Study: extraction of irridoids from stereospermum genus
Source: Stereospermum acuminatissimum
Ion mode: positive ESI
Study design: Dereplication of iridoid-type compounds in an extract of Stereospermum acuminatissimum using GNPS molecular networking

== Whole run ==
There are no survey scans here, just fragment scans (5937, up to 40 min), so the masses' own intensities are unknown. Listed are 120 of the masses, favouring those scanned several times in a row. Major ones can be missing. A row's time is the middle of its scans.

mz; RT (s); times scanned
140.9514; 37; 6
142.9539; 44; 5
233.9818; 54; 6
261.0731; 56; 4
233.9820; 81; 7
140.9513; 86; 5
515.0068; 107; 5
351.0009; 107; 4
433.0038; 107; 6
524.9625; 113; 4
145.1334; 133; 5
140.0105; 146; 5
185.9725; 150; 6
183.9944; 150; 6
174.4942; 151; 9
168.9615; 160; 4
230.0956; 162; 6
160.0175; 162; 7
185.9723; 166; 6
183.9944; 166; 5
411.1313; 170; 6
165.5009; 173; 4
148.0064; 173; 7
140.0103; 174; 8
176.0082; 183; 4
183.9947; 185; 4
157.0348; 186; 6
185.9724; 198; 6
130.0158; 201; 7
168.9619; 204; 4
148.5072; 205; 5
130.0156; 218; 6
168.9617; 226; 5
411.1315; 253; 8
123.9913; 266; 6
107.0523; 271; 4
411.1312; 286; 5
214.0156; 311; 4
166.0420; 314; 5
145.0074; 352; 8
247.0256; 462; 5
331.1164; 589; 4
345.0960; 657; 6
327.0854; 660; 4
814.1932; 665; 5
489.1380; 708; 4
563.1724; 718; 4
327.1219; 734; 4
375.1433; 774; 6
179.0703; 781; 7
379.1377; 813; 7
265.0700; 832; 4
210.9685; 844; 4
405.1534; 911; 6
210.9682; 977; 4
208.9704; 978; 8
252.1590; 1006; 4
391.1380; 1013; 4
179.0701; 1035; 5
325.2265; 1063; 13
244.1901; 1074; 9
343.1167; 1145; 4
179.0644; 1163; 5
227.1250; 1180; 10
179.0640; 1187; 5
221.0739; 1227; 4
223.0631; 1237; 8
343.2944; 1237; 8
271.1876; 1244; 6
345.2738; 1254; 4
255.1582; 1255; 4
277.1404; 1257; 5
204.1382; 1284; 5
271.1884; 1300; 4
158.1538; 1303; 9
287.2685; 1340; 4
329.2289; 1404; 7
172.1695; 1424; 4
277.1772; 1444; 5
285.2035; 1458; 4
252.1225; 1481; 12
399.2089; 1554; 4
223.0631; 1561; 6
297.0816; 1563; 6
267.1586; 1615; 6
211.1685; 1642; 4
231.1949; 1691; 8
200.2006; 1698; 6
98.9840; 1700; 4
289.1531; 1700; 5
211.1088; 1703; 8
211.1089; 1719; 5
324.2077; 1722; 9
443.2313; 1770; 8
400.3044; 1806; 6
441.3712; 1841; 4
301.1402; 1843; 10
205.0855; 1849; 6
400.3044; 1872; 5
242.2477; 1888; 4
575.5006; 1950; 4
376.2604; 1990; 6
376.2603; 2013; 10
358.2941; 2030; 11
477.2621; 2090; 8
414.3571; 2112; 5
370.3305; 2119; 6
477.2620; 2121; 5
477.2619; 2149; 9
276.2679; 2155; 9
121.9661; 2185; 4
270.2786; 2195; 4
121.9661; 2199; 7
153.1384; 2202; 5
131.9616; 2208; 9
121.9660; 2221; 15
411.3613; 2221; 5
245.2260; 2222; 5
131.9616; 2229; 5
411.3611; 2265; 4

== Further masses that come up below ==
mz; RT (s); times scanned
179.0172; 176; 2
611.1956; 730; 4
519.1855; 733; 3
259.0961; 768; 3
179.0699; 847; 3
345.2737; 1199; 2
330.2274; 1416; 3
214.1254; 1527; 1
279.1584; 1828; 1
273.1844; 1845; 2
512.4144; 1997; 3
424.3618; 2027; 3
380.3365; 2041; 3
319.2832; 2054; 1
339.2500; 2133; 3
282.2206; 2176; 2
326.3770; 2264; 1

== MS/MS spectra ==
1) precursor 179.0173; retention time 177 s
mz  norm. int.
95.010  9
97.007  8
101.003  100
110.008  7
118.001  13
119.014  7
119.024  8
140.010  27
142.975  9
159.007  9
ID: Tentatively Dimethyl sulfoxide, C[S+](C)[O-] (C2H6OS, [2M+Na]+). This ion alone may not settle the call. (p = 0.70).
Peaks:
101.003 = C2H6NaOS+ (C2H6OS lost)

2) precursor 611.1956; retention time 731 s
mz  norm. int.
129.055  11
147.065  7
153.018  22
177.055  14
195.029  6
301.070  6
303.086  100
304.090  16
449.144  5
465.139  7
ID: Hesperidin, C28H34O15, [M+H]+, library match (level 2). SMILES COc1ccc(C2CC(=O)c3c(O)cc(OC4OC(COC5OC(C)C(O)C(O)C5O)C(O)C(O)C4O)cc3O2)cc1O The spectrum does not separate it from 7-[(2-O-alpha-L-Rhamnopyranosyl-beta-D-glucopyranosyl)oxy]-4',5-dihydroxy-3'-methoxyflavanone (COc1cc(C2CC(=O)c3c(O)cc(OC4OC(CO)C(O)C(O)C4OC4OC(C)C(O)C(O)C4O)cc3O2)ccc1O). (Flavonoids).
Peaks:
465.139 = C22H25O11+
449.144 = C22H25O10+
303.086 = C16H15O6+
301.070 = C16H13O6+
195.029 = C9H7O5+
177.055 = C10H9O3+
153.018 = C7H5O4+
129.055 = C6H9O3+

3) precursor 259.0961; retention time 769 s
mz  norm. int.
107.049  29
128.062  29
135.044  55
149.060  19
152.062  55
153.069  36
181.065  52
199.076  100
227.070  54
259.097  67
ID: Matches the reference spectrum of Isorhapontigenin. Formula C15H14O4, ion [M+H]+, structure COc1cc(C=Cc2cc(O)cc(O)c2)ccc1O. No standard was run, so an isomer is possible. Compound class: Phenylpropanoids and polyketides / Stilbenes.
Peaks:
259.097 = precursor
227.070 = C14H11O3+ (CH4O lost)
199.076 = C13H11O2+ (C2H4O2 lost)
181.065 = C13H9O+ (C2H6O3 lost)
152.062 = C12H8+•
149.060 = C9H9O2+
135.044 = C8H7O2+
128.062 = C10H8+•
107.049 = C7H7O+

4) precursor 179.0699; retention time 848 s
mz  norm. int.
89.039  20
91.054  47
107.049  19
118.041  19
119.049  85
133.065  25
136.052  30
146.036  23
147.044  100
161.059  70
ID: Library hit: Coniferyl aldehyde; C10H10O3; [M+H]+; COc1cc(C=CC=O)ccc1O. Class: Benzenoids / Phenols.
Peaks:
161.059 = C10H9O2+ (H2O lost)
147.044 = C9H7O2+ coumaroyl acylium
146.036 = C9H6O2+•
136.052 = C8H8O2+•
133.065 = C9H9O+ (CH2O2 lost)
119.049 = C8H7O+ (C2H4O2 lost)
118.041 = C8H6O+•
107.049 = C7H7O+ (C3H4O2 lost)
91.054 = C7H7+ benzyl/tropylium
89.039 = C7H5+ (C3H6O3 lost)

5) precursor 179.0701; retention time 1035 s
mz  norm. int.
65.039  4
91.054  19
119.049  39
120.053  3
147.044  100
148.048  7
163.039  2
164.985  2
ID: Likely Methyl 4-hydroxycinnamate, COC(=O)C=Cc1ccc(O)cc1 or a close isomer (C10H10O3, [M+H]+). (p = 0.73). Class: Cinnamic acids and derivatives.
Possible structures for C10H10O3 [M+H]+ (probability):
Methyl 4-hydroxycinnamate, COC(=O)C=Cc1ccc(O)cc1, p=0.32
methyl (2E)-3-(3-hydroxyphenyl)acrylate, COC(=O)C=Cc1cccc(O)c1, p=0.04
other, p=0.64
Peaks:
147.044 = C9H7O2+ (CH4O lost)
119.049 = C8H7O+ (C2H4O2 lost)
91.054 = C7H7+ (C3H4O3 lost)
65.039 = C5H5+

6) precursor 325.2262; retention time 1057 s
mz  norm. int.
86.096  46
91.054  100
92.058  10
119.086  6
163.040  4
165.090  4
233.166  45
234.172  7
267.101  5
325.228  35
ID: Tentative: Denatonium (C21H29N2O, [M]+), CC[N+](CC)(CC(=O)Nc1c(C)cccc1C)Cc1ccccc1, or a close isomer. Belongs to Carboxylic acids and derivatives.
Peaks:
325.228 = precursor
233.166 = C14H21N2O+ (C7H8 lost)
91.054 = C7H7+
86.096 = C5H12N+

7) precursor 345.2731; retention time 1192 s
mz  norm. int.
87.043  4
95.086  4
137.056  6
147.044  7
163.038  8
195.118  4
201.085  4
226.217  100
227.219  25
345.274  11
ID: Tentatively CCCCCCCCCCCC(=O)NCCN(CCO)CC(=O)O or a related isomer (C18H36N2O4, [M+H]+). (p = 0.61). Class: Carboxylic acids and derivatives.
Peaks:
345.274 = precursor
226.217 = C14H28NO+
147.044 = C9H7O2+
137.056 = C3H9N2O4+
87.043 = C4H7O2+

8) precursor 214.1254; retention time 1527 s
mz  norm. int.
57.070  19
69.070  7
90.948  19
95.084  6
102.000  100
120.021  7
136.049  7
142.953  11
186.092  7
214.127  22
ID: Tentatively Octhilinone, CCCCCCCCn1sccc1=O (C11H19NOS, [M+H]+). (p = 0.62). Class: Heteroaromatic compounds.
Possible structures for C11H19NOS [M+H]+ (probability):
Octhilinone, CCCCCCCCn1sccc1=O, p=0.62
other, p=0.38
Peaks:
214.127 = precursor
102.000 = C3H4NOS+
69.070 = C5H9+
57.070 = C4H9+

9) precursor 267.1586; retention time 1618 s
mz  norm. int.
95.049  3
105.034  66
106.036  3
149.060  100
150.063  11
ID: Tentatively 2-(2-butoxyethoxy)ethyl benzoate, CCCCOCCOCCOC(=O)c1ccccc1 (C15H22O4, [M+H]+). (p = 0.69). Class: Benzene and substituted derivatives.
Possible structures for C15H22O4 [M+H]+ (probability):
2-(2-butoxyethoxy)ethyl benzoate, CCCCOCCOCCOC(=O)c1ccccc1, p=0.69
other, p=0.31
Peaks:
149.060 = C9H9O2+
105.034 = C7H5O+

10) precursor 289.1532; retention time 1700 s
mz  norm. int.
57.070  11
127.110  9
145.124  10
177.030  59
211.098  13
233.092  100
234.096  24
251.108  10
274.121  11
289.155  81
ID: Likely Triisobutyl phosphate, CC(C)COP(=O)(OCC(C)C)OCC(C)C or a close isomer (C12H27O4P, [M+Na]+).

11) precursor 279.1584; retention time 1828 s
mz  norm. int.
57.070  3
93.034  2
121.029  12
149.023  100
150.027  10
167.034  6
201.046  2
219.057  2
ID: Tentatively Dibutyl phthalate, CCCCOC(=O)c1ccccc1C(=O)OCCCC or a related isomer (C16H22O4, [M+H]+). (p = 0.52). Class: Benzene and substituted derivatives.
Peaks:
167.034 = C8H7O4+
149.023 = C8H5O3+
121.029 = C7H5O2+

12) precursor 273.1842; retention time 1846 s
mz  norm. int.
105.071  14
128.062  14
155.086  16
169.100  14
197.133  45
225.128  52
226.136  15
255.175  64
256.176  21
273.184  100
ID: Tentatively Galaxolidone, CC1COC(=O)c2cc3c(cc21)C(C)(C)C(C)C3(C)C (C18H24O2, [M+H]+). (p = 0.54).
Possible structures for C18H24O2 [M+H]+ (probability):
Galaxolidone, CC1COC(=O)c2cc3c(cc21)C(C)(C)C(C)C3(C)C, p=0.54
other, p=0.46
Peaks:
273.184 = precursor
255.175 = C18H23O+ (H2O lost)
226.136 = C16H18O+•
225.128 = C16H17O+
197.133 = C15H17+ (C3H8O2 lost)
155.086 = C12H11+
128.062 = C10H8+•
105.071 = C8H9+

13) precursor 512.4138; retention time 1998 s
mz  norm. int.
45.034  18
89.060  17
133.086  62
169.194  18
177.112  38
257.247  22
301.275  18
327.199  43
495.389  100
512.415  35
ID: Tentatively Dodecylheptaglycol, CCCCCCCCCCCCOCCOCCOCCOCCOCCOCCOCCO or a related isomer (C26H54O8, [M+NH4]+). (p = 0.65). Class: Organooxygen compounds.
Peaks:
512.415 = precursor
495.389 = C26H55O8+ (NH3 lost)
257.247 = C16H33O2+
177.112 = C8H17O4+
133.086 = C6H13O3+
89.060 = C4H9O2+
45.034 = C2H5O+

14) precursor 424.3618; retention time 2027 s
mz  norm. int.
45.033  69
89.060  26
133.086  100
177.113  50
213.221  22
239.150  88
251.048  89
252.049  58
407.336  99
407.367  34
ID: Likely Laureth-5, CCCCCCCCCCCCOCCOCCOCCOCCOCCO or a close isomer (C22H46O6, [M+NH4]+). (p = 0.74). Class: Organooxygen compounds.
Possible structures for C22H46O6 [M+NH4]+ (probability):
Laureth-5, CCCCCCCCCCCCOCCOCCOCCOCCOCCO, p=0.43
CCCCCCCC(C)CCCOCCOCCOCCOCCOCCO, p=0.03
CCCCCCCCC(C)CCOCCOCCOCCOCCOCCO, p=0.03
other, p=0.51
Peaks:
407.336 = C22H47O6+ (NH3 lost)
239.150 = C10H23O6+
213.221 = C14H29O+
45.033 = C2H5O+

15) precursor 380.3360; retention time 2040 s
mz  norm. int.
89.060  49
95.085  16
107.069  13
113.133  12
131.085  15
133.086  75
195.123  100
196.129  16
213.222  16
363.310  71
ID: Likely 3,6,9,12-Tetraoxatetracosan-1-ol, CCCCCCCCCCCCOCCOCCOCCOCCO or a close isomer (C20H42O5, [M+NH4]+). (p = 0.83). Class: Organooxygen compounds.
Peaks:
363.310 = C20H43O5+ (NH3 lost)
195.123 = C8H19O5+
131.085 = C10H11+
113.133 = C8H17+
95.085 = C7H11+

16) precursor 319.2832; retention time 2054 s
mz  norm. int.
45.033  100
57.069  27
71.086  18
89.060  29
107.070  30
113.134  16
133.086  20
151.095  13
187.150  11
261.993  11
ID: Tentatively Triethylene Glycol Monododecyl Ether, CCCCCCCCCCCCOCCOCCOCCO or a related isomer (C18H38O4, [M+H]+). (p = 0.57). Class: Organooxygen compounds.
Possible structures for C18H38O4 [M+H]+ (probability):
Triethylene Glycol Monododecyl Ether, CCCCCCCCCCCCOCCOCCOCCO, p=0.19
other, p=0.81
Peaks:
107.070 = C4H11O3+
71.086 = C5H11+
57.069 = C4H9+
45.033 = C2H5O+

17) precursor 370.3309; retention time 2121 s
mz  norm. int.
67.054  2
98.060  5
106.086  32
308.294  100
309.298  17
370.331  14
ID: Tentatively the lipid FA 18:1 amide of 2-(2-aminoethoxy)ethanol (C22H43NO3, [M+H]+). (p = 0.57).
Peaks:
370.331 = precursor
308.294 = C20H38NO+ (C2H6O2 lost)
106.086 = C4H12NO2+
98.060 = C5H8NO+

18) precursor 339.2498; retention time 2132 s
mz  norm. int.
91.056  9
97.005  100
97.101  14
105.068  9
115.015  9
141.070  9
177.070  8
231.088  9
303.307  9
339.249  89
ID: Tentatively 9,10-Dihydroxystearic acid, CCCCCCCCC(O)C(O)CCCCCCCC(=O)O or a related isomer (C18H36O4, [M+Na]+). (p = 0.56).
Peaks:
339.249 = precursor
97.101 = C7H13+

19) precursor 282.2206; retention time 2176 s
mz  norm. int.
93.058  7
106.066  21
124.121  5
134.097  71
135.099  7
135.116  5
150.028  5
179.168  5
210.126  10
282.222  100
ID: Tentatively DBDPA, CC(C)(C)c1ccc(Nc2ccc(C(C)(C)C)cc2)cc1 or a related isomer (C20H27N, [M+H]+). (p = 0.57). Class: Benzene and substituted derivatives.
Possible structures for C20H27N [M+H]+ (probability):
DBDPA, CC(C)(C)c1ccc(Nc2ccc(C(C)(C)C)cc2)cc1, p=0.40
N-phenyl-4-(2,4,4-trimethylpentan-2-yl)aniline, CC(C)(C)CC(C)(C)c1ccc(Nc2ccccc2)cc1, p=0.04
other, p=0.56
Peaks:
282.222 = precursor
135.116 = C10H15+
134.097 = C9H12N+
106.066 = C7H8N+

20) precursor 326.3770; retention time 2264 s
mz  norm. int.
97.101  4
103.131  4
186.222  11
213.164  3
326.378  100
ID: Tentatively Didecyl-dimethylammonium, CCCCCCCCCC[N+](C)(C)CCCCCCCCCC or a related isomer (C22H48N, [M]+). (p = 0.64). Class: Organonitrogen compounds.
Possible structures for C22H48N [M]+ (probability):
Didecyl-dimethylammonium, CCCCCCCCCC[N+](C)(C)CCCCCCCCCC, p=0.32
other, p=0.68
Peaks:
326.378 = precursor
186.222 = C12H28N+
97.101 = C7H13+

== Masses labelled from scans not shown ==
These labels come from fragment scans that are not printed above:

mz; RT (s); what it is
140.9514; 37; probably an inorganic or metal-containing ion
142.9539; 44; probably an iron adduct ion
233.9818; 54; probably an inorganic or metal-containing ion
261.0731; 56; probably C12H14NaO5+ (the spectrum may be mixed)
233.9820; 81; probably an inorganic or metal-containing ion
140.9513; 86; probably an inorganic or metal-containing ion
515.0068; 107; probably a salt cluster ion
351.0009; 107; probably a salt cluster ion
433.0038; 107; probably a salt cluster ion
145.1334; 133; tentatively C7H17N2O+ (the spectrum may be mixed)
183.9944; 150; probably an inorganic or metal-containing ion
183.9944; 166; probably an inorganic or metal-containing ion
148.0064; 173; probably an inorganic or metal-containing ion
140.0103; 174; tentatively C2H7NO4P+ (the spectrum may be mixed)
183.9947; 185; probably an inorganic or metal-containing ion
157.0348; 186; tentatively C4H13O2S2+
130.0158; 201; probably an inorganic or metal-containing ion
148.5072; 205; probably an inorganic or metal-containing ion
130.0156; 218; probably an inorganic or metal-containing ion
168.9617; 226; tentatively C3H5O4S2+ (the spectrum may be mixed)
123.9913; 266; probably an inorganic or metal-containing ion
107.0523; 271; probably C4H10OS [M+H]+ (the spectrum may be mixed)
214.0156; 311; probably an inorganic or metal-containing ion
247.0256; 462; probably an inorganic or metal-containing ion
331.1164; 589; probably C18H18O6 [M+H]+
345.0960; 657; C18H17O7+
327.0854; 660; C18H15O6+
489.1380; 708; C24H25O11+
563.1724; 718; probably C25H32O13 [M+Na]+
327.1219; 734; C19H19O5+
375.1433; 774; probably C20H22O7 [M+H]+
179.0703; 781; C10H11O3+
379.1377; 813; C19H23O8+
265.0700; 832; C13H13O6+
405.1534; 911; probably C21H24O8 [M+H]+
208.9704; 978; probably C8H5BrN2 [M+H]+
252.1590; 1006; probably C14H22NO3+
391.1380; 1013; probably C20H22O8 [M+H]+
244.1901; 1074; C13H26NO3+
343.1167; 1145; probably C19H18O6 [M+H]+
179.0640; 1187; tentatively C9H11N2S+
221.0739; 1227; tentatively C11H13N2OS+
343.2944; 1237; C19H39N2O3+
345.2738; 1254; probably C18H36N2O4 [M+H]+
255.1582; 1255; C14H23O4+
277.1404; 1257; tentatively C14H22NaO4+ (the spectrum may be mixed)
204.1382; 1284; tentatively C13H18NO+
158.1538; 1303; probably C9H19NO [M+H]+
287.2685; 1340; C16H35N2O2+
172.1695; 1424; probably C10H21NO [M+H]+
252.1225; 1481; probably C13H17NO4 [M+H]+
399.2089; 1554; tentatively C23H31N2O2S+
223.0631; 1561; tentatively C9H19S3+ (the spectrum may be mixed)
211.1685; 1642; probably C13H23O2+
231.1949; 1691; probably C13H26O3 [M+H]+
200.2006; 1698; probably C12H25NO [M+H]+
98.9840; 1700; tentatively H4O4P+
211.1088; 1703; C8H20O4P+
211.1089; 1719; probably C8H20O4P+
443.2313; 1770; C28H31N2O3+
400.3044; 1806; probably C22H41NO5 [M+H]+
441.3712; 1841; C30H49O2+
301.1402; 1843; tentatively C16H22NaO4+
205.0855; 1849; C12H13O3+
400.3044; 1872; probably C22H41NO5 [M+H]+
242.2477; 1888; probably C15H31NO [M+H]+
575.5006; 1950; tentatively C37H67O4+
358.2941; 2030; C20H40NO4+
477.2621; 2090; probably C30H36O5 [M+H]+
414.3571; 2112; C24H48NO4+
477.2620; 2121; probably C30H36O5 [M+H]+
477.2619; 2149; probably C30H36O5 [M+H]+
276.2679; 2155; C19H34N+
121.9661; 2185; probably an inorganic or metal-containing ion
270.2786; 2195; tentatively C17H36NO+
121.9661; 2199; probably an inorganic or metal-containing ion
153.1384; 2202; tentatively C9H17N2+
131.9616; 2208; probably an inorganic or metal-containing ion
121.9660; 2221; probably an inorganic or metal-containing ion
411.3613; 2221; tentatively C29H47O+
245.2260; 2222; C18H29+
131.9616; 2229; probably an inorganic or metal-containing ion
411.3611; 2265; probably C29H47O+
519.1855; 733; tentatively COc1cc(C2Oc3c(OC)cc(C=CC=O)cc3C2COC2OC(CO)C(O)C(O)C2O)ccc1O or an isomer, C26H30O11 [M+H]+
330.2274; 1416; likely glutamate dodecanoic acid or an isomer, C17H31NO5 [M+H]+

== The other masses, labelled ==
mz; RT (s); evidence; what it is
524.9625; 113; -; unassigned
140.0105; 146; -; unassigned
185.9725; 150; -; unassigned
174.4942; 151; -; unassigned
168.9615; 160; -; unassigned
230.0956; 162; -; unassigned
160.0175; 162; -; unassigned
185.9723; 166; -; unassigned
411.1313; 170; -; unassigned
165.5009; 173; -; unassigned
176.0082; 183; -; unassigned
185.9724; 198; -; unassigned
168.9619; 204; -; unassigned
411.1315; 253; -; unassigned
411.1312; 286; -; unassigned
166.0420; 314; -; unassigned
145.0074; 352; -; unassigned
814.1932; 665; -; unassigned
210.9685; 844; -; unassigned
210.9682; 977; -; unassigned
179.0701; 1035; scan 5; likely Methyl 4-hydroxycinnamate or an isomer, C10H10O3 [M+H]+
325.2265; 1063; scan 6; tentatively Denatonium or an isomer, C21H29N2O [M]+, usually a lab contaminant
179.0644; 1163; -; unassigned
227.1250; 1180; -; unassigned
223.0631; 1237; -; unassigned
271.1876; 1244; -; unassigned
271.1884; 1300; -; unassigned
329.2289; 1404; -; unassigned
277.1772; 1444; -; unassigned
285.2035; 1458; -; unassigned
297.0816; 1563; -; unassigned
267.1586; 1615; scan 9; tentatively 2-(2-butoxyethoxy)ethyl benzoate, C15H22O4 [M+H]+, usually a lab contaminant
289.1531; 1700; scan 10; likely Triisobutyl phosphate or an isomer, C12H27O4P [M+Na]+, usually a lab contaminant
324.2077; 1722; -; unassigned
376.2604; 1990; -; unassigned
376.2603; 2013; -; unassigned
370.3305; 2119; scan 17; tentatively FA 18:1 amide of 2-(2-aminoethoxy)ethanol, C22H43NO3 [M+H]+, usually a lab contaminant
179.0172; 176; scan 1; tentatively Dimethyl sulfoxide, C2H6OS [2M+Na]+, usually a lab contaminant
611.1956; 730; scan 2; putatively Hesperidin or an isomer, C28H34O15 [M+H]+
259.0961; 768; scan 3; putatively Isorhapontigenin, C15H14O4 [M+H]+
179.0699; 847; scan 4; putatively Coniferyl aldehyde, C10H10O3 [M+H]+
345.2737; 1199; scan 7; tentatively CCCCCCCCCCCC(=O)NCCN(CCO)CC(=O)O or an isomer, C18H36N2O4 [M+H]+, usually a lab contaminant
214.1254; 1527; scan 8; tentatively Octhilinone, C11H19NOS [M+H]+, usually a lab contaminant
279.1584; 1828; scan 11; tentatively Dibutyl phthalate or an isomer, C16H22O4 [M+H]+, usually a lab contaminant
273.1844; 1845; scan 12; tentatively Galaxolidone, C18H24O2 [M+H]+, usually a lab contaminant
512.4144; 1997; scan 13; tentatively Dodecylheptaglycol or an isomer, C26H54O8 [M+NH4]+, usually a lab contaminant
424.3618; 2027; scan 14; likely Laureth-5 or an isomer, C22H46O6 [M+NH4]+, usually a lab contaminant
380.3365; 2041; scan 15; likely 3,6,9,12-Tetraoxatetracosan-1-ol or an isomer, C20H42O5 [M+NH4]+, usually a lab contaminant
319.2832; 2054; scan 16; tentatively Triethylene Glycol Monododecyl Ether or an isomer, C18H38O4 [M+H]+, usually a lab contaminant
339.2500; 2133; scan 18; tentatively 9,10-Dihydroxystearic acid or an isomer, C18H36O4 [M+Na]+
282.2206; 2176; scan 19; tentatively DBDPA or an isomer, C20H27N [M+H]+, usually a lab contaminant
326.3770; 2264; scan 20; tentatively Didecyl-dimethylammonium or an isomer, C22H48N [M]+, usually a lab contaminant

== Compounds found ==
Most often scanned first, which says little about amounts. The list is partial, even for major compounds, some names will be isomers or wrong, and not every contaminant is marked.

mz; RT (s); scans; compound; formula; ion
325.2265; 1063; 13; tentatively Denatonium or an isomer, usually a lab contaminant; C21H29N2O; [M]+
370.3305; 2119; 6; tentatively FA 18:1 amide of 2-(2-aminoethoxy)ethanol, usually a lab contaminant; C22H43NO3; [M+H]+
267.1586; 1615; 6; tentatively 2-(2-butoxyethoxy)ethyl benzoate, usually a lab contaminant; C15H22O4; [M+H]+
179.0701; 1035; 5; likely Methyl 4-hydroxycinnamate or an isomer; C10H10O3; [M+H]+
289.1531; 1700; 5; likely Triisobutyl phosphate or an isomer, usually a lab contaminant; C12H27O4P; [M+Na]+
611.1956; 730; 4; putatively Hesperidin or an isomer; C28H34O15; [M+H]+
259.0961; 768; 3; putatively Isorhapontigenin; C15H14O4; [M+H]+
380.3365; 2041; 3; likely 3,6,9,12-Tetraoxatetracosan-1-ol or an isomer, usually a lab contaminant; C20H42O5; [M+NH4]+
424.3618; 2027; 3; likely Laureth-5 or an isomer, usually a lab contaminant; C22H46O6; [M+NH4]+
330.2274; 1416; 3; likely glutamate dodecanoic acid or an isomer; C17H31NO5; [M+H]+
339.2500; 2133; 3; tentatively 9,10-Dihydroxystearic acid or an isomer; C18H36O4; [M+Na]+
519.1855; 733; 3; tentatively COc1cc(C2Oc3c(OC)cc(C=CC=O)cc3C2COC2OC(CO)C(O)C(O)C2O)ccc1O or an isomer; C26H30O11; [M+H]+
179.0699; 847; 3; putatively Coniferyl aldehyde; C10H10O3; [M+H]+
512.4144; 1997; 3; tentatively Dodecylheptaglycol or an isomer, usually a lab contaminant; C26H54O8; [M+NH4]+
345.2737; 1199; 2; tentatively CCCCCCCCCCCC(=O)NCCN(CCO)CC(=O)O or an isomer, usually a lab contaminant; C18H36N2O4; [M+H]+
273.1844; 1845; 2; tentatively Galaxolidone, usually a lab contaminant; C18H24O2; [M+H]+
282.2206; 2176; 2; tentatively DBDPA or an isomer, usually a lab contaminant; C20H27N; [M+H]+
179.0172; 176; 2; tentatively Dimethyl sulfoxide, usually a lab contaminant; C2H6OS; [2M+Na]+
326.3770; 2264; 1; tentatively Didecyl-dimethylammonium or an isomer, usually a lab contaminant; C22H48N; [M]+
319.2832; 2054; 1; tentatively Triethylene Glycol Monododecyl Ether or an isomer, usually a lab contaminant; C18H38O4; [M+H]+
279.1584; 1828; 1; tentatively Dibutyl phthalate or an isomer, usually a lab contaminant; C16H22O4; [M+H]+
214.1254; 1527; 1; tentatively Octhilinone, usually a lab contaminant; C11H19NOS; [M+H]+